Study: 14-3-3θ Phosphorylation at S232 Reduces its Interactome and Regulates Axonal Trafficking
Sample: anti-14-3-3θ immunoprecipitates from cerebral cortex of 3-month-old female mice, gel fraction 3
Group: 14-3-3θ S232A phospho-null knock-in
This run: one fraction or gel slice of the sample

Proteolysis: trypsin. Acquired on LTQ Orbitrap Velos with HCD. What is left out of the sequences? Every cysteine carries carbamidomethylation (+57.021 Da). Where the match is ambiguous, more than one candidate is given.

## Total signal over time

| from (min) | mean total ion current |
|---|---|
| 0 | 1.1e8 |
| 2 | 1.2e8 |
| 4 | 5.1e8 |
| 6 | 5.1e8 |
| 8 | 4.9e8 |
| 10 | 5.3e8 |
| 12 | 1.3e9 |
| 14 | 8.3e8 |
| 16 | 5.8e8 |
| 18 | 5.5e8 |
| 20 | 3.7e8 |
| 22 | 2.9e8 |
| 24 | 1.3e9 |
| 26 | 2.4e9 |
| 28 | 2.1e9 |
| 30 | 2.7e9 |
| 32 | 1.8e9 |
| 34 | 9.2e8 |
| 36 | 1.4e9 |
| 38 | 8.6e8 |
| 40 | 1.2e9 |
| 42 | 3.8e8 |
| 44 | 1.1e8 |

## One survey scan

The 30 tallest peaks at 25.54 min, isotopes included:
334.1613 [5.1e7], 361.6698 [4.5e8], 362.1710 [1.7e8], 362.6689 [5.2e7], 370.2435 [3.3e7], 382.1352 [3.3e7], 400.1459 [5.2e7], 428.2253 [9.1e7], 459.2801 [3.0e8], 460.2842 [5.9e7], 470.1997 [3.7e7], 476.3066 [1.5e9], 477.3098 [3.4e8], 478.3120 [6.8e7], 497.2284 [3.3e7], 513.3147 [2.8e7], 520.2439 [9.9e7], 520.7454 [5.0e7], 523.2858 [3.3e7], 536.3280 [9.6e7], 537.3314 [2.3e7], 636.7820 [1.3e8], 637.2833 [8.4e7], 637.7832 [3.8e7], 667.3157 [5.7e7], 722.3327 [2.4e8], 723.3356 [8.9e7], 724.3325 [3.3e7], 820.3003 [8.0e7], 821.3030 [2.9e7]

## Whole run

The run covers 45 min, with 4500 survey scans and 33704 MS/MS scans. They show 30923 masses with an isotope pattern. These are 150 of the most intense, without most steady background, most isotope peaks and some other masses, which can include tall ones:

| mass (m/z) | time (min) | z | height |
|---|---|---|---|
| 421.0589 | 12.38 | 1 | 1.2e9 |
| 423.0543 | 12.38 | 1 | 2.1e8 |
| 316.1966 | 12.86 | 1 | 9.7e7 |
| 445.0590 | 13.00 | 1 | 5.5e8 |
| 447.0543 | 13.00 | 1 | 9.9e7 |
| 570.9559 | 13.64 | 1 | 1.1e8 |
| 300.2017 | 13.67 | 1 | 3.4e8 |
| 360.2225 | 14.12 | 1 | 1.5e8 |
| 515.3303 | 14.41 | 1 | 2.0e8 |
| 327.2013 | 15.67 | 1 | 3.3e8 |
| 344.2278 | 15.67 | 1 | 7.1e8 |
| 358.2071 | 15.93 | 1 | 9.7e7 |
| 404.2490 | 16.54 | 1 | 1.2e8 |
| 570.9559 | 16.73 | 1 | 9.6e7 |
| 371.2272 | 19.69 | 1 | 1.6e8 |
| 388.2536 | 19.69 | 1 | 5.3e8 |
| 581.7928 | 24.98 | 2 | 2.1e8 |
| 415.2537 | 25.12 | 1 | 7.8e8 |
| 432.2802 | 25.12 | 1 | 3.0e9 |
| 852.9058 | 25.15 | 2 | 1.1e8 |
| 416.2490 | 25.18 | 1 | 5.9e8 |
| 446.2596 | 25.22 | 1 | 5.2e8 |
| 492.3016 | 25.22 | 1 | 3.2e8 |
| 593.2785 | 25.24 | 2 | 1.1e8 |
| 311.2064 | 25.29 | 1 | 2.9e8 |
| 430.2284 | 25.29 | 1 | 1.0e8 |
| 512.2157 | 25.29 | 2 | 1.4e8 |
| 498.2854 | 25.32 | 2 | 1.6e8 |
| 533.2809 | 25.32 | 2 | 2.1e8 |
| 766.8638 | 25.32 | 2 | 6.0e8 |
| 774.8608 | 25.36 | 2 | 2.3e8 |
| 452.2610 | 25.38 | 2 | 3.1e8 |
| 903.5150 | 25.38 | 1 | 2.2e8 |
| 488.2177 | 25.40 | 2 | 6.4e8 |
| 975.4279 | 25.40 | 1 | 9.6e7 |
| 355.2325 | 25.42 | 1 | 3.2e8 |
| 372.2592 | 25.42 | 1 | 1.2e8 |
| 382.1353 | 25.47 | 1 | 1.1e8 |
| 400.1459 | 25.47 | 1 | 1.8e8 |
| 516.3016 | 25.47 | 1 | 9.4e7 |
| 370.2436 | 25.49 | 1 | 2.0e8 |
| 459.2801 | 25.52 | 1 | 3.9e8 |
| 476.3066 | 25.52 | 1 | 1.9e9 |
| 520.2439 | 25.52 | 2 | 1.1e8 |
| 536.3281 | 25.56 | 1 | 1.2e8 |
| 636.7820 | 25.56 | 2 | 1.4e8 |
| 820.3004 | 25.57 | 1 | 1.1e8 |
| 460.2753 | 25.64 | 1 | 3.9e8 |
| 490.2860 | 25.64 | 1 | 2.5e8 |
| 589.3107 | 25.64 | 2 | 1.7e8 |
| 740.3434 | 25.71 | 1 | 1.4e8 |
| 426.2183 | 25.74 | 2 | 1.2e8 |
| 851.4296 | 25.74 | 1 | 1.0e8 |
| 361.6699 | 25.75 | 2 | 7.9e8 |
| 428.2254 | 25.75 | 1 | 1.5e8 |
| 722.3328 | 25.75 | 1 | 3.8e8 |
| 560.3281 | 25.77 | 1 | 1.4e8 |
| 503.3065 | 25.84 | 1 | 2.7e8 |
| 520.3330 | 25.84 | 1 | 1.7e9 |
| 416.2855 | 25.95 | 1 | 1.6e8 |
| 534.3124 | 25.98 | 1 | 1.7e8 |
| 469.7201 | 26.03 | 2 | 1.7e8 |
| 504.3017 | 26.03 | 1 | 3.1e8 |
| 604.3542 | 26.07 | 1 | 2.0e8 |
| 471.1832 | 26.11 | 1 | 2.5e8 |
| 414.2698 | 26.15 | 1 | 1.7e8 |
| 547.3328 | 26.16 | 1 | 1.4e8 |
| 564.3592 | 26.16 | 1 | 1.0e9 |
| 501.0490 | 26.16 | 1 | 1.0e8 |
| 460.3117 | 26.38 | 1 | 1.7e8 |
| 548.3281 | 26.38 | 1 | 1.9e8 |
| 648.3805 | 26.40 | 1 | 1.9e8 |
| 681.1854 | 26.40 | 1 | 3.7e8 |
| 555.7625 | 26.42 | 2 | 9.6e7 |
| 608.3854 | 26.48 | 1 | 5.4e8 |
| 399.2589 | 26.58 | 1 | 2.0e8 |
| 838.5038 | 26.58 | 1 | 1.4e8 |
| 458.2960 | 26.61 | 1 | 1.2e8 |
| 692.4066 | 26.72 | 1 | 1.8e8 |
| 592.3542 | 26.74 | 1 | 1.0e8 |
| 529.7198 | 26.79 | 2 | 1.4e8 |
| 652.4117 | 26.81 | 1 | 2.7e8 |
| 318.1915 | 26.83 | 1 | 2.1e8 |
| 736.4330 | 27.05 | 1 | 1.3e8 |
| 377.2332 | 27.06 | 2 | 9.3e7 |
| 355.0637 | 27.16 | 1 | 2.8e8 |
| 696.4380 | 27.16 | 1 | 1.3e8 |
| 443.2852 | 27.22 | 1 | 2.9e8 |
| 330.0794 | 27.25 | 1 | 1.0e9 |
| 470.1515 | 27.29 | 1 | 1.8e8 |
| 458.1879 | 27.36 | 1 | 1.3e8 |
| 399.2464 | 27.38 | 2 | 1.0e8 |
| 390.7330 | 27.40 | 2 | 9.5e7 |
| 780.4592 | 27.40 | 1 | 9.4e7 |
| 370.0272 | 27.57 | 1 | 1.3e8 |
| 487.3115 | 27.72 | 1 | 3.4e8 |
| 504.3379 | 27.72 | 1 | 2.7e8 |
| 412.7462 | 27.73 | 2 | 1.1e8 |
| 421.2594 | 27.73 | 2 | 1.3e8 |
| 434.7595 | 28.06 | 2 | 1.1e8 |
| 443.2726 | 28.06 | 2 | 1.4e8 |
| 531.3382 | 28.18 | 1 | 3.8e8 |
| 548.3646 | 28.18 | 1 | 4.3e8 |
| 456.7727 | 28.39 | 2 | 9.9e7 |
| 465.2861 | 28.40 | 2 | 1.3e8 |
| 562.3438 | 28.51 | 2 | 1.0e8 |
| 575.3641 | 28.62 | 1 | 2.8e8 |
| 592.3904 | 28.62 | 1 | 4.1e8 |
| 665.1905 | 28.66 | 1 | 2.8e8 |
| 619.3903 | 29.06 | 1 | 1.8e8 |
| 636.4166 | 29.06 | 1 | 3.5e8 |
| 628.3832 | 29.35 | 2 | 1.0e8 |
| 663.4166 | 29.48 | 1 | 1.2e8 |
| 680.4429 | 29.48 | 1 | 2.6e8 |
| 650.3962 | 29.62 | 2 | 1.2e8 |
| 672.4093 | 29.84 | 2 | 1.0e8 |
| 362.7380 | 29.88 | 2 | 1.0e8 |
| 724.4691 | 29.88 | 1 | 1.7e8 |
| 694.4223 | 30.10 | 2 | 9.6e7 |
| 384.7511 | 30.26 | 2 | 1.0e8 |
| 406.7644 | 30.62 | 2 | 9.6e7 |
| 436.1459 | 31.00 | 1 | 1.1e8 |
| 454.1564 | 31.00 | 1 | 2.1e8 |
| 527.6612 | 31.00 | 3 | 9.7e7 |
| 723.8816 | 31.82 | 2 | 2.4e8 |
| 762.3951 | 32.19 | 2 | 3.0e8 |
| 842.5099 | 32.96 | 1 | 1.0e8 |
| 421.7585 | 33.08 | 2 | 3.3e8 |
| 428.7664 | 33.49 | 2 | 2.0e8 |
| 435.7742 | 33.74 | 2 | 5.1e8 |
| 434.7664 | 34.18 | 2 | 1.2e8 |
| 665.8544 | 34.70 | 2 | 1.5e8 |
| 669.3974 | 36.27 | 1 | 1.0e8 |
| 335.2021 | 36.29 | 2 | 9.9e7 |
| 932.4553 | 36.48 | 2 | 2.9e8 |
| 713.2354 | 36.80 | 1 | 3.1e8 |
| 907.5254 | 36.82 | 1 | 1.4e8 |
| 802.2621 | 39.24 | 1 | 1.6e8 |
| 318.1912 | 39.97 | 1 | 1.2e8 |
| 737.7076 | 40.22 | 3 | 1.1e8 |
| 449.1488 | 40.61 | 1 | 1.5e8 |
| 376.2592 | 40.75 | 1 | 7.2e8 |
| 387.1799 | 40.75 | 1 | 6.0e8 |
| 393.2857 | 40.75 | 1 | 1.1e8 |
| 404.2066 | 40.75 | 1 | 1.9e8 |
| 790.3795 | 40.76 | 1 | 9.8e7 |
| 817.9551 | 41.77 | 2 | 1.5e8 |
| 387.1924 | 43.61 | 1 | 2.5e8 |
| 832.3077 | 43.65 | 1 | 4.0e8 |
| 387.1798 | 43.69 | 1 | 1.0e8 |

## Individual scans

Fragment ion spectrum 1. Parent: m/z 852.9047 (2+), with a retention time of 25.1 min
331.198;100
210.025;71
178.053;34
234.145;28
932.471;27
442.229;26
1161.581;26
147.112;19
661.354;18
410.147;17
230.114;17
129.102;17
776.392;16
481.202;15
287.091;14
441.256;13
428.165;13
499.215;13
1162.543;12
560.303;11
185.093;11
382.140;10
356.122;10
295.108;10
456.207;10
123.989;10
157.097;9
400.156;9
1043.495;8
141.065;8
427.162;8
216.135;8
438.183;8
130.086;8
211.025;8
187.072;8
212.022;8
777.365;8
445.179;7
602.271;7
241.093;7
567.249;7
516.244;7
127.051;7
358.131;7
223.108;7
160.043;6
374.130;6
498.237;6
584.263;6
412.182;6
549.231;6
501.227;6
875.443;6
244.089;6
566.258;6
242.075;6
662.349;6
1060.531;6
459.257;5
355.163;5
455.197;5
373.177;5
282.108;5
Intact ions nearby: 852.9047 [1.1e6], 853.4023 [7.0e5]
Peak identities:
ion	m/z
y1	147.112
y2	234.145
y3	331.198
y4	459.257
y5	560.303
y6	661.354
y7	776.392
y8	875.443
y9	932.471
y10	1060.531
y11	1161.581
b2	187.072
b3	244.089
b4	358.131
y1-H2O	129.102
y1-NH3	130.086
y2-H2O	216.135
y4-NH3	442.229
y10-NH3	1043.495
b5-H2O	427.162
internal-GV	157.097
internal-PS	185.093
internal-TQ	230.114
internal-DGNS	374.130
Candidates:
- ADGNSVTQGVDTTQPSK (confidence 0.99)

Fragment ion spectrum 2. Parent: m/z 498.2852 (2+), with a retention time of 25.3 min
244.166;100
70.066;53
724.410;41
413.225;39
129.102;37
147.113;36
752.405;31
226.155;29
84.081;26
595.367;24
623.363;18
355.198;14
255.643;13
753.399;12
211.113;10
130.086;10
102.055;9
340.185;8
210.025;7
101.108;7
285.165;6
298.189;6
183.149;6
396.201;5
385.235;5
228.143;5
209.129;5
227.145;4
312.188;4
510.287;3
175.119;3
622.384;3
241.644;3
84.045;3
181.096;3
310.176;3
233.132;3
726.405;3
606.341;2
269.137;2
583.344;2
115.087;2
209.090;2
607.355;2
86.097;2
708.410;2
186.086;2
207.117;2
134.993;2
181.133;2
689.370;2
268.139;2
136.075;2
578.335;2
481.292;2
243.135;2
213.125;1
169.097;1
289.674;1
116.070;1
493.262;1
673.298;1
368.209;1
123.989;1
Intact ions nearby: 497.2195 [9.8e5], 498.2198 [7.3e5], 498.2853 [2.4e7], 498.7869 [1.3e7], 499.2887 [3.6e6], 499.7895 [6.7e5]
Peak identities:
ion	m/z
y1	147.113
y2	244.166
y5	583.344
b2	228.143
b3	285.165
b4	413.225
b4++	207.117
b5++	255.643
b6	623.363
b6++	312.188
b7	752.405
y1-H2O	129.102
y1-NH3	130.086
y2-H2O	226.155
y3-H2O	355.198
b3-NH3	268.139
b4-NH3	396.201
b6-NH3	606.341
a6	595.367
a7	724.410
internal-GQ	186.086
internal-LE	243.135
internal-PLE	340.185
immonium P	70.066
immonium E-H2O	84.045
immonium K-NH3	84.081
immonium L/I	86.097
immonium K	101.108
immonium E	102.055
Candidates:
- ARGQPLEPK (confidence 0.99)

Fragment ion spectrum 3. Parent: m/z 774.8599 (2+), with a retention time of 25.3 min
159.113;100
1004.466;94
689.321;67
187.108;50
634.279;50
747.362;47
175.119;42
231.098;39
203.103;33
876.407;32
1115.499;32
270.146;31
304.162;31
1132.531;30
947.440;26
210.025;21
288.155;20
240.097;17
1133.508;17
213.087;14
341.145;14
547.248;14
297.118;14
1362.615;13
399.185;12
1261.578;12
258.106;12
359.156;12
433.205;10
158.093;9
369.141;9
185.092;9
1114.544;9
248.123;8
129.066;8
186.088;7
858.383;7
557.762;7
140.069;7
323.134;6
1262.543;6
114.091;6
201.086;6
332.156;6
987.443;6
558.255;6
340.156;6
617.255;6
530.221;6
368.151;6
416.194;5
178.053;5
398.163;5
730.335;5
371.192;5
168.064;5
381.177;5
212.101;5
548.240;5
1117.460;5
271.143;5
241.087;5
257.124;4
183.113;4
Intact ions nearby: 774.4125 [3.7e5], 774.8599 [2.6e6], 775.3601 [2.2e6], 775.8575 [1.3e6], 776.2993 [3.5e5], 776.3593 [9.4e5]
Peak identities:
ion	m/z
y1	175.119
y2	304.162
y3	433.205
y4	547.248
y5	634.279
y6	747.362
y7	876.407
y8	947.440
y9	1004.466
y10	1132.531
y11	1261.578
y12	1362.615
b2	187.108
b3	288.155
y1-NH3	158.093
y4-NH3	530.221
y5-NH3	617.255
y6-NH3	730.335
y9-NH3	987.443
y10-NH3	1115.499
y10-H2O++	557.762
y10-NH3++	558.255
b3-H2O	270.146
b4-H2O	399.185
a2	159.113
internal-GA	129.066
internal-QG	186.088
internal-AE	201.086
internal-TE-CO	203.103
internal-TE-H2O	213.087
internal-TE	231.098
internal-EQ-H2O	240.097
internal-QGA	257.124
internal-EQ	258.106
internal-TEQ-H2O	341.145
internal-TEQ	359.156
internal-GAEL	371.192
Candidates:
- SVTEQGAELSNEER (confidence 0.99)

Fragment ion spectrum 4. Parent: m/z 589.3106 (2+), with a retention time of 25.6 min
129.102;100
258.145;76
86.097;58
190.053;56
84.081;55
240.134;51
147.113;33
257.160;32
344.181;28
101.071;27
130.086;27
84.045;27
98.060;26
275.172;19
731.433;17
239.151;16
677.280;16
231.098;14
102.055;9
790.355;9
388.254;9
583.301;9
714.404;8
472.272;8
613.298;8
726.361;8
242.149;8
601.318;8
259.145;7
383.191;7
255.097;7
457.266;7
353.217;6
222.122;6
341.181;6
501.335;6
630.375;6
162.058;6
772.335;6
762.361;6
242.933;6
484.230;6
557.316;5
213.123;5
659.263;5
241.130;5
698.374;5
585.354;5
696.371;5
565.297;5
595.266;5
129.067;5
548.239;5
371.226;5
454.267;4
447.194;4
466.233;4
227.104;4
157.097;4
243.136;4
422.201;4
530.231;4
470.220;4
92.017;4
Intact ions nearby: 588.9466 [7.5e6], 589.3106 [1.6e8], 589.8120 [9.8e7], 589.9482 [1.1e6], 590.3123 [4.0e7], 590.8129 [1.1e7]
Peak identities:
ion	m/z
y1	147.113
y2	275.172
y3	388.254
y4	501.335
y5	630.375
y6	731.433
b1	190.053
b3	447.194
b4	548.239
b5	677.280
b6	790.355
y1-H2O	129.102
y1-NH3	130.086
y2-H2O	257.160
y2-NH3	258.145
y3-NH3	371.226
y6-NH3	714.404
b2-CH4SO	255.097
b3-CH4SO	383.191
b4-H2O	530.231
b5-H2O	659.263
a1	162.058
internal-TEL	344.181
internal-TELI	457.266
immonium E-H2O	84.045
immonium K-NH3	84.081
immonium L/I	86.097
immonium Q	101.071
immonium E	102.055
Candidates:
- [Acetyl]-M[Oxidation]EKTELIQK (confidence 0.99)

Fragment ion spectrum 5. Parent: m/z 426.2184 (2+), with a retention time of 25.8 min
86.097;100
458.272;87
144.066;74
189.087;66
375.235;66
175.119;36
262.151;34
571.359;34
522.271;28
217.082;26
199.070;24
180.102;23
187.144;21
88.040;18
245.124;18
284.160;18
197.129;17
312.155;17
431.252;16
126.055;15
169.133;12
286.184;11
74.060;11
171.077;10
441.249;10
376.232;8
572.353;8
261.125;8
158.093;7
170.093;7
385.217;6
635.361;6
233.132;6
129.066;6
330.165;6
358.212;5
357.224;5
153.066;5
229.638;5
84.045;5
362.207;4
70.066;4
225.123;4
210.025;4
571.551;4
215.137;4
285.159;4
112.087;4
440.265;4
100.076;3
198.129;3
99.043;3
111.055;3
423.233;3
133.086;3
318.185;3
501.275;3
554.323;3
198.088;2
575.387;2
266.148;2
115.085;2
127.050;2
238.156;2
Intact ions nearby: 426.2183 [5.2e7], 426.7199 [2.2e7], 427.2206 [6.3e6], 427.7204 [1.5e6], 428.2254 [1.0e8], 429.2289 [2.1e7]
Peak identities:
ion	m/z
y1	175.119
y2	262.151
y3	375.235
y4	522.271
y5	635.361
b2	217.082
b3	330.165
y1-NH3	158.093
y2-NH3	245.124
y3-H2O	357.224
y3-NH3	358.212
y4-CH4SO	458.272
y5-CH4SO	571.359
b2-H2O	199.070
b3-H2O	312.155
a1	88.040
a2	189.087
internal-TL-CO	187.144
internal-TL-H2O	197.129
internal-TL	215.137
internal-LM[Oxidation]-CO	233.132
internal-LM[Oxidation]	261.125
immonium T	74.060
immonium L/I	86.097
immonium R-NH3	112.087
Candidates:
- DTLM[Oxidation]ISR (confidence 0.98)

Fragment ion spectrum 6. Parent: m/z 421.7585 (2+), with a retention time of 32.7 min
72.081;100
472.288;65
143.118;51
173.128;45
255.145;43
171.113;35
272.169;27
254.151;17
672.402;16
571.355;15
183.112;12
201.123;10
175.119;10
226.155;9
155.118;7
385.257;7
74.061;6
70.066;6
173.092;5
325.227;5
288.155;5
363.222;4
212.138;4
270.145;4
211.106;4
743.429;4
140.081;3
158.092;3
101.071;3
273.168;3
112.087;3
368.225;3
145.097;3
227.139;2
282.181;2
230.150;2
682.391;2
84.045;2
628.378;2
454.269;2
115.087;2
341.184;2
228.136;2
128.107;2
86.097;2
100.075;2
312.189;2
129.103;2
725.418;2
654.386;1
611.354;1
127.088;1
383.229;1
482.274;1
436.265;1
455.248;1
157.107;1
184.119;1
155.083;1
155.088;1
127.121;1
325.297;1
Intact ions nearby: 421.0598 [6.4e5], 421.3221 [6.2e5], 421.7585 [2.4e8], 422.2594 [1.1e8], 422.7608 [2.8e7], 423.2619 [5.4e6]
Peak identities:
ion	m/z
y1	175.119
y2	272.169
y3	385.257
y4	472.288
y6	672.402
y7	743.429
b2	171.113
b6	571.355
y1-H2O	157.107
y1-NH3	158.092
y2-NH3	255.145
y3-NH3	368.225
y4-H2O	454.269
y4-NH3++	228.136
y6-H2O	654.386
y7-H2O	725.418
y7-H2O++	363.222
b3-H2O	254.151
a2	143.118
internal-AT-CO	145.097
internal-AT-H2O	155.083
internal-AT	173.092
internal-TV-CO	173.128
internal-TV-H2O	183.112
internal-TV	201.123
internal-TVS-H2O	270.145
internal-TVS	288.155
immonium P	70.066
immonium V	72.081
immonium T	74.061
immonium L/I	86.097
immonium R-NH3	112.087
Candidates:
- VATVSLPR (confidence 0.99)

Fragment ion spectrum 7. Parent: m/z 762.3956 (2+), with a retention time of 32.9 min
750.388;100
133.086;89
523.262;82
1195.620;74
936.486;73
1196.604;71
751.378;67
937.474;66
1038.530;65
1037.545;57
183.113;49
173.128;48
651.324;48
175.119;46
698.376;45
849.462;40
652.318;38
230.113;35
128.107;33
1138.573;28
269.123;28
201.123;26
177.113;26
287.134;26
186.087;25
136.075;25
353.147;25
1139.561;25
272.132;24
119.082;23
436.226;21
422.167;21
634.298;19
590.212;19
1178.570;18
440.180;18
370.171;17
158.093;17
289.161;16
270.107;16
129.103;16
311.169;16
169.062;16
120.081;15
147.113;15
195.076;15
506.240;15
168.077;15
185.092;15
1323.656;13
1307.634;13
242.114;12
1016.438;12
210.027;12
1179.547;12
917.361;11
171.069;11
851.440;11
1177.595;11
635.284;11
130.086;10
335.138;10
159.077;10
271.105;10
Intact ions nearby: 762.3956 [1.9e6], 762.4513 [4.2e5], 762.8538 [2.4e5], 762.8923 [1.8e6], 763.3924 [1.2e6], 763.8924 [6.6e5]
Peak identities:
ion	m/z
y1	175.119
y2	289.161
y3	436.226
y4	523.262
y5	651.324
y6	750.388
y7	849.462
y8	936.486
y9	1037.545
y10	1138.573
y11	1195.620
y12	1323.656
b2	201.123
y1-NH3	158.093
y2-NH3	272.132
y4-NH3	506.240
y5-NH3	634.298
y11-H2O	1177.595
y11-NH3	1178.570
b2-H2O	183.113
b3-H2O	311.169
a2	173.128
internal-GT	159.077
internal-QG	186.087
internal-TQ	230.113
internal-TQG-H2O	269.123
internal-TQG	287.134
immonium F	120.081
Candidates:
- VTQGTTSVVQSFNR (confidence 0.99)

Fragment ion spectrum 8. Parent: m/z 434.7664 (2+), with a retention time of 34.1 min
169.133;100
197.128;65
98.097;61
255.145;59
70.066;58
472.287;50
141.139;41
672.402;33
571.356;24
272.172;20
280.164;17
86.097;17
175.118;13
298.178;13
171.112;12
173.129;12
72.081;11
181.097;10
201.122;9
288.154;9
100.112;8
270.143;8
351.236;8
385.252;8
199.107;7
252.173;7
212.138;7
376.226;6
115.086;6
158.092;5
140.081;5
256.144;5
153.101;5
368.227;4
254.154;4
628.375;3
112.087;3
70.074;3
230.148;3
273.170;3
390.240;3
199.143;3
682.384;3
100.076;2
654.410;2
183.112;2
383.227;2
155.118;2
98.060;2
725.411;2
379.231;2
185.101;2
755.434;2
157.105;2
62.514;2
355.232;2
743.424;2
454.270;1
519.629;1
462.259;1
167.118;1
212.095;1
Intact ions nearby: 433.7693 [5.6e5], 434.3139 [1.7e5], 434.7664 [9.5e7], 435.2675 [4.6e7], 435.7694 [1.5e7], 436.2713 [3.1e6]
Peak identities:
ion	m/z
y1	175.118
y2	272.172
y4	472.287
y5	571.356
y7	755.434
b2	201.122
b3	298.178
y1-NH3	158.092
y2-NH3	255.145
y4-H2O	454.270
b2-H2O	183.112
b3-H2O	280.164
b4-H2O	379.231
a2	173.129
internal-PV-CO	169.133
internal-PV	197.128
immonium P	70.066
immonium V	72.081
immonium L/I	86.097
immonium R-NH3	112.087
Candidates:
- LSPVISPR (confidence 0.90)

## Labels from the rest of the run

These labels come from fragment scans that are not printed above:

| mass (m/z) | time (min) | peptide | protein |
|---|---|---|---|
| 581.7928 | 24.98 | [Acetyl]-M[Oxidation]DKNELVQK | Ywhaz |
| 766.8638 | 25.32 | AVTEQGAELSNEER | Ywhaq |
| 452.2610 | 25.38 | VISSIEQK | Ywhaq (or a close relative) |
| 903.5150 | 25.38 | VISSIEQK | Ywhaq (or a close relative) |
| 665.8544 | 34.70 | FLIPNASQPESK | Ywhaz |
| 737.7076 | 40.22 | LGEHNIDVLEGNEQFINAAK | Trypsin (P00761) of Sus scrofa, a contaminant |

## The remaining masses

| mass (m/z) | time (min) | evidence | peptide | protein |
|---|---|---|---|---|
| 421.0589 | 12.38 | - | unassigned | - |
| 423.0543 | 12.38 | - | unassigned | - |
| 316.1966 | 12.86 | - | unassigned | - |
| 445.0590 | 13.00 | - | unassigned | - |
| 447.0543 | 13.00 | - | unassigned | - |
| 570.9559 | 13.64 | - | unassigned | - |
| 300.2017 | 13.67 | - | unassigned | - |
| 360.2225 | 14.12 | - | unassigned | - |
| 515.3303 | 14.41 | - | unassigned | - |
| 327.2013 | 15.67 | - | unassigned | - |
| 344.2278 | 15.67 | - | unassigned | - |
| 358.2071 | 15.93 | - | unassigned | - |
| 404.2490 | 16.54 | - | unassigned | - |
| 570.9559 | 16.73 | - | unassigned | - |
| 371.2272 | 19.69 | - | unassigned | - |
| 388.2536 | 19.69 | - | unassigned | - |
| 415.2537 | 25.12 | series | probably an ethoxylated polymer, one of a series with steps of C2H4O | - |
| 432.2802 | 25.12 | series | probably an ethoxylated polymer, one of a series with steps of C2H4O | - |
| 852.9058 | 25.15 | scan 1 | ADGNSVTQGVDTTQPSK | - |
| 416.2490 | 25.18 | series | probably an ethoxylated polymer, one of a series with steps of C2H4O | - |
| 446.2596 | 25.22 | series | probably an ethoxylated polymer, one of a series with steps of C2H4O | - |
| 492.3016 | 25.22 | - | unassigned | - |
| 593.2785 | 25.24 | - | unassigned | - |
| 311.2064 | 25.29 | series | probably an ethoxylated polymer, one of a series with steps of C2H4O | - |
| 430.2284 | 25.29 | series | probably an ethoxylated polymer, one of a series with steps of C2H4O | - |
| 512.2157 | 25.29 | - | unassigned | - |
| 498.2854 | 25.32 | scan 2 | ARGQPLEPK | - |
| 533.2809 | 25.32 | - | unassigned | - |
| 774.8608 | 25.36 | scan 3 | SVTEQGAELSNEER | Ywhaz |
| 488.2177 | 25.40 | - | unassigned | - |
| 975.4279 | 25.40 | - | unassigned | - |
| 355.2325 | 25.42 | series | probably an ethoxylated polymer, one of a series with steps of C2H4O | - |
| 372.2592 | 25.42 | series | probably an ethoxylated polymer, one of a series with steps of C2H4O | - |
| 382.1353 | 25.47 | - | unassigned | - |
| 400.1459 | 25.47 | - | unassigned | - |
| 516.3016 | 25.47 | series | probably an ethoxylated polymer, one of a series with steps of C2H4O | - |
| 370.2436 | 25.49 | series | probably an ethoxylated polymer, one of a series with steps of C2H4O | - |
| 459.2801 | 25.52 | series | probably an ethoxylated polymer, one of a series with steps of C2H4O | - |
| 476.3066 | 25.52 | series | probably an ethoxylated polymer, one of a series with steps of C2H4O | - |
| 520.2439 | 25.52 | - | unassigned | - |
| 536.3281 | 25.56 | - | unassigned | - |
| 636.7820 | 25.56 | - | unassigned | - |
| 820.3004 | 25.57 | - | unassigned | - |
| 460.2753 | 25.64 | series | probably an ethoxylated polymer, one of a series with steps of C2H4O | - |
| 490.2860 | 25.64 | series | probably an ethoxylated polymer, one of a series with steps of C2H4O | - |
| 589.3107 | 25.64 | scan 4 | [Acetyl]-M[Oxidation]EKTELIQK | Ywhaq |
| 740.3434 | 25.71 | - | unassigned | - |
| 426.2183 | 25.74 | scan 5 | DTLM[Oxidation]ISR | - |
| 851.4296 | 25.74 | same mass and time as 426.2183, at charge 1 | DTLM[Oxidation]ISR | - |
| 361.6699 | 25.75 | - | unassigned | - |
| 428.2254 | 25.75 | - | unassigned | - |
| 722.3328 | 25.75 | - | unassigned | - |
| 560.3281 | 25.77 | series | probably an ethoxylated polymer, one of a series with steps of C2H4O | - |
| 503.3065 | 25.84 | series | probably an ethoxylated polymer, one of a series with steps of C2H4O | - |
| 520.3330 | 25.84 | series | probably an ethoxylated polymer, one of a series with steps of C2H4O | - |
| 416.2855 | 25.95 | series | probably an ethoxylated polymer, one of a series with steps of C2H4O | - |
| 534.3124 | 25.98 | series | probably an ethoxylated polymer, one of a series with steps of C2H4O | - |
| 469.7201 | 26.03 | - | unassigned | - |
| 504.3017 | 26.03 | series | probably an ethoxylated polymer, one of a series with steps of C2H4O | - |
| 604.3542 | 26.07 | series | probably an ethoxylated polymer, one of a series with steps of C2H4O | - |
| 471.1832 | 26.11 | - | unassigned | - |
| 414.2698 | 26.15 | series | probably an ethoxylated polymer, one of a series with steps of C2H4O | - |
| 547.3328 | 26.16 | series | probably an ethoxylated polymer, one of a series with steps of C2H4O | - |
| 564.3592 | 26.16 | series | probably an ethoxylated polymer, one of a series with steps of C2H4O | - |
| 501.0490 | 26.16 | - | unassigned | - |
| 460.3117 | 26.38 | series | probably an ethoxylated polymer, one of a series with steps of C2H4O | - |
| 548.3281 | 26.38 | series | probably an ethoxylated polymer, one of a series with steps of C2H4O | - |
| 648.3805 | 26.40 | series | probably an ethoxylated polymer, one of a series with steps of C2H4O | - |
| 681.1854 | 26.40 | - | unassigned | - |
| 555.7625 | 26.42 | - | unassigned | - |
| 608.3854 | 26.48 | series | probably an ethoxylated polymer, one of a series with steps of C2H4O | - |
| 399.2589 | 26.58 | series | probably an ethoxylated polymer, one of a series with steps of C2H4O | - |
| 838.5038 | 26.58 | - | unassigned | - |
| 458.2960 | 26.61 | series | probably an ethoxylated polymer, one of a series with steps of C2H4O | - |
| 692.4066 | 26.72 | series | probably an ethoxylated polymer, one of a series with steps of C2H4O | - |
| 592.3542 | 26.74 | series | probably an ethoxylated polymer, one of a series with steps of C2H4O | - |
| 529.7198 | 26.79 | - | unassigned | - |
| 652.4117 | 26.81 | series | probably an ethoxylated polymer, one of a series with steps of C2H4O | - |
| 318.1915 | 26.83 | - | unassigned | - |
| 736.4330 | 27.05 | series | probably an ethoxylated polymer, one of a series with steps of C2H4O | - |
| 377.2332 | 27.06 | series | probably an ethoxylated polymer, one of a series with steps of C2H4O | - |
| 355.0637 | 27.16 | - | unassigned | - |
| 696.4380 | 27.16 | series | probably an ethoxylated polymer, one of a series with steps of C2H4O | - |
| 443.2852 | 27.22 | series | probably an ethoxylated polymer, one of a series with steps of C2H4O | - |
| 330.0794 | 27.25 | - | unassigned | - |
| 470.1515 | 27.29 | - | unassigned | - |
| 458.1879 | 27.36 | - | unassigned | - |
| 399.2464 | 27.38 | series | probably an ethoxylated polymer, one of a series with steps of C2H4O | - |
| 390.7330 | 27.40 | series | probably an ethoxylated polymer, one of a series with steps of C2H4O | - |
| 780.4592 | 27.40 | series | probably an ethoxylated polymer, one of a series with steps of C2H4O | - |
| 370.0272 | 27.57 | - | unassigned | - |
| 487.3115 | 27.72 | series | probably an ethoxylated polymer, one of a series with steps of C2H4O | - |
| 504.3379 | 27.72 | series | probably an ethoxylated polymer, one of a series with steps of C2H4O | - |
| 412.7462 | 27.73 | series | probably an ethoxylated polymer, one of a series with steps of C2H4O | - |
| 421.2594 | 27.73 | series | probably an ethoxylated polymer, one of a series with steps of C2H4O | - |
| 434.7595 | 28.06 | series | probably an ethoxylated polymer, one of a series with steps of C2H4O | - |
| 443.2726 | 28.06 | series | probably an ethoxylated polymer, one of a series with steps of C2H4O | - |
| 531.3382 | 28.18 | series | probably an ethoxylated polymer, one of a series with steps of C2H4O | - |
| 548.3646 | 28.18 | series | probably an ethoxylated polymer, one of a series with steps of C2H4O | - |
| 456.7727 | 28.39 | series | probably an ethoxylated polymer, one of a series with steps of C2H4O | - |
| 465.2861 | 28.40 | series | probably an ethoxylated polymer, one of a series with steps of C2H4O | - |
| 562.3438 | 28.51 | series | probably an ethoxylated polymer, one of a series with steps of C2H4O | - |
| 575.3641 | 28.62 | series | probably an ethoxylated polymer, one of a series with steps of C2H4O | - |
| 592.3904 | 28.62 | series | probably an ethoxylated polymer, one of a series with steps of C2H4O | - |
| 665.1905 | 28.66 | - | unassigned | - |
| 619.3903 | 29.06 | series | probably an ethoxylated polymer, one of a series with steps of C2H4O | - |
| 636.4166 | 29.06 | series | probably an ethoxylated polymer, one of a series with steps of C2H4O | - |
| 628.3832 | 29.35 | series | probably an ethoxylated polymer, one of a series with steps of C2H4O | - |
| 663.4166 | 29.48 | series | probably an ethoxylated polymer, one of a series with steps of C2H4O | - |
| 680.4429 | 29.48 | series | probably an ethoxylated polymer, one of a series with steps of C2H4O | - |
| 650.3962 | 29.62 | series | probably an ethoxylated polymer, one of a series with steps of C2H4O | - |
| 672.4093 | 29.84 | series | probably an ethoxylated polymer, one of a series with steps of C2H4O | - |
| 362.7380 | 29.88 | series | probably an ethoxylated polymer, one of a series with steps of C2H4O | - |
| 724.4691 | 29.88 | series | probably an ethoxylated polymer, one of a series with steps of C2H4O | - |
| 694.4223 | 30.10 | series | probably an ethoxylated polymer, one of a series with steps of C2H4O | - |
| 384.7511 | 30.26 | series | probably an ethoxylated polymer, one of a series with steps of C2H4O | - |
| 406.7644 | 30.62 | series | probably an ethoxylated polymer, one of a series with steps of C2H4O | - |
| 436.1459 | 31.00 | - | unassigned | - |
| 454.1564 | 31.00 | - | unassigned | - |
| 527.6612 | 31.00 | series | probably an ethoxylated polymer, one of a series with steps of C2H4O | - |
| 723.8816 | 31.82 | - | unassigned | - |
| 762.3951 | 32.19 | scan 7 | VTQGTTSVVQSFNR | - |
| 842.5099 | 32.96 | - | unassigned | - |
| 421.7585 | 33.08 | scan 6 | VATVSLPR | Trypsin (P00761) of Sus scrofa, a contaminant |
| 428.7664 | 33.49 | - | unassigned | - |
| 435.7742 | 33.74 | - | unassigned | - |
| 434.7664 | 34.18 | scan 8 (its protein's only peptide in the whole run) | LSPVISPR | Pde4d (rests on one peptide) |
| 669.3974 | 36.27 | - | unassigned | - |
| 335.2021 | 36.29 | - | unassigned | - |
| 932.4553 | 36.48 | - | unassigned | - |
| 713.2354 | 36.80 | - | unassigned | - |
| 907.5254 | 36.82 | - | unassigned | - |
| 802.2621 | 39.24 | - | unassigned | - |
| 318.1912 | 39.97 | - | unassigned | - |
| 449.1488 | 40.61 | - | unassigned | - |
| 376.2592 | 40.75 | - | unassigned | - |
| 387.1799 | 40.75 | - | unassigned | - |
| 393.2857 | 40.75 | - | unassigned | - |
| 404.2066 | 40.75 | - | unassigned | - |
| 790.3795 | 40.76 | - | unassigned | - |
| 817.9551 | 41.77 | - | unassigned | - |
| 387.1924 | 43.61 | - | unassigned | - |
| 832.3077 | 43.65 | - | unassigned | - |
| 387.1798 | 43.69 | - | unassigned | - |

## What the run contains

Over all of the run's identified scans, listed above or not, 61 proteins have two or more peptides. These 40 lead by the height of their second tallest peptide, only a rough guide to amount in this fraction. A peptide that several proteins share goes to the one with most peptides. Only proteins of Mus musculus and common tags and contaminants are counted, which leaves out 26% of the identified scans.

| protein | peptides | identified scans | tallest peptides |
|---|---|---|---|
| 14-3-3 protein theta (Ywhaq, P68254) | 37 | 383 | 6.0e8 3.1e8 1.8e8 |
| Trypsin (P00761, Sus scrofa), a common contaminant | 24 | 145 | 3.3e8 3.0e8 1.1e8 |
| 14-3-3 protein zeta/delta (Ywhaz, P63101) | 28 | 188 | 2.3e8 2.1e8 1.5e8 |
| 14-3-3 protein beta/alpha (Ywhab, Q9CQV8) | 12 | 47 | 8.4e7 3.7e7 1.2e7 |
| Complement C1q subcomponent subunit B (C1qb, P14106) | 8 | 33 | 8.6e7 2.7e7 1.9e7 |
| Complement C1q subcomponent subunit C (C1qc, Q02105) | 7 | 76 | 2.2e7 2.1e7 1.4e7 |
| Immunoglobulin G-binding protein G (spg, P06654, Streptococcus sp.), a common contaminant | 11 | 72 | 3.5e7 2.0e7 1.6e7 |
| 14-3-3 protein gamma (Ywhag, P61982) | 11 | 35 | 6.1e7 1.7e7 1.0e7 |
| Isoform 10 of Myelin basic protein (Mbp, P04370-10) (or a close relative) | 12 | 53 | 2.1e7 1.3e7 1.3e7 |
| Complement C1q subcomponent subunit A (C1qa, P98086) | 10 | 31 | 2.2e7 1.3e7 1.0e7 |
| Igk protein (Igk, Q58EU8) | 12 | 47 | 9.8e6 6.4e6 5.4e6 |
| 14-3-3 protein epsilon (Ywhae, P62259) | 8 | 40 | 7.7e6 6.3e6 3.4e6 |
| Keratin, type II cytoskeletal 1 (KRT1, P04264, Homo sapiens), a common contaminant | 19 | 38 | 5.6e6 4.6e6 2.9e6 |
| Keratin, type I cytoskeletal 10 (KRT10, P13645, Homo sapiens), a common contaminant | 13 | 33 | 4.6e6 4.0e6 2.3e6 |
| Tubulin beta-2A chain (Tubb2a, Q7TMM9) | 11 | 29 | 4.0e6 3.8e6 2.5e6 |
| Anti-lox-1 15C4 light chain (A0A097PUG4) | 2 | 13 | 4.3e6 3.8e6 |
| Keratin, type I cytoskeletal 9 (KRT9, P35527, Homo sapiens), a common contaminant | 8 | 16 | 3.2e6 3.1e6 2.0e6 |
| Actin, cytoplasmic 2 (Actg1, P63260) | 10 | 18 | 3.8e6 2.9e6 2.7e6 |
| Immunoglobulin heavy constant gamma 2B (Ighg2b, P01867) | 4 | 11 | 2.5e6 2.2e6 1.6e6 |
| Calcium/calmodulin-dependent protein kinase type II subunit alpha (Camk2a, P11798) | 6 | 13 | 2.5e6 2.1e6 1.9e6 |
| Glyceraldehyde-3-phosphate dehydrogenase (Gapdh, P16858) | 6 | 19 | 7.0e6 1.7e6 1.5e6 |
| ADP/ATP translocase 1 (Slc25a4, P48962) | 8 | 17 | 2.6e6 1.6e6 8.4e5 |
| Tubulin alpha-1A chain (Tuba1a, P68369) (or a close relative) | 5 | 6 | 4.2e6 1.5e6 1.2e6 |
| F-actin-capping protein subunit alpha-2 (Capza2, P47754) | 3 | 5 | 1.6e6 1.4e6 1.1e6 |
| Tubulin beta-4B chain (Tubb4b, P68372) (or a close relative) | 3 | 6 | 1.3e6 1.3e6 6.1e5 |
| H2B.U histone 2 (H2bu2, Q9D2U9) (or a close relative) | 3 | 8 | 1.8e6 1.2e6 6.3e5 |
| Immunoglobulin kappa variable 12-44 (Igkv12-44, A0A140T8M2) | 3 | 4 | 4.9e6 1.2e6 9.4e5 |
| Isoform 2 of F-actin-capping protein subunit beta (Capzb, P47757-2) (or a close relative) | 2 | 3 | 1.4e6 1.2e6 |
| Myelin proteolipid protein (Plp1, P60202) | 2 | 2 | 3.2e6 1.2e6 |
| 14-3-3 protein eta (Ywhah, P68510) | 5 | 15 | 4.1e6 1.1e6 1.1e6 |
| LOC207685 protein (Iglv2, A4FU62) | 2 | 3 | 2.1e6 9.8e5 |
| Non-selective voltage-gated ion channel VDAC1 (Vdac1, Q60932) | 3 | 5 | 1.7e6 9.3e5 5.9e5 |
| Calcium/calmodulin-dependent protein kinase type II subunit beta (Camk2b, P28652) | 4 | 5 | 1.0e6 9.1e5 7.1e5 |
| Histone H3.3 (H3-3a, P84244) (or a close relative) | 3 | 7 | 1.1e6 8.8e5 6.2e5 |
| Cofilin-1 (Cfl1, P18760) | 2 | 6 | 2.0e6 8.8e5 |
| Tubulin alpha-4A chain (Tuba4a, P68368) | 8 | 14 | 3.4e6 8.5e5 7.7e5 |
| Keratin, type II cytoskeletal 2 epidermal (KRT2, P35908, Homo sapiens), a common contaminant | 6 | 8 | 2.0e6 8.1e5 8.0e5 |
| Igk protein (Igk, I6L978) | 2 | 3 | 1.9e6 8.1e5 |
| Tubulin polymerization-promoting protein (Tppp, Q7TQD2) | 3 | 3 | 2.5e6 7.1e5 6.7e5 |
| ATP synthase F(1) complex subunit gamma, mitochondrial (Atp5f1c, Q91VR2) | 3 | 5 | 1.1e6 7.0e5 6.3e5 |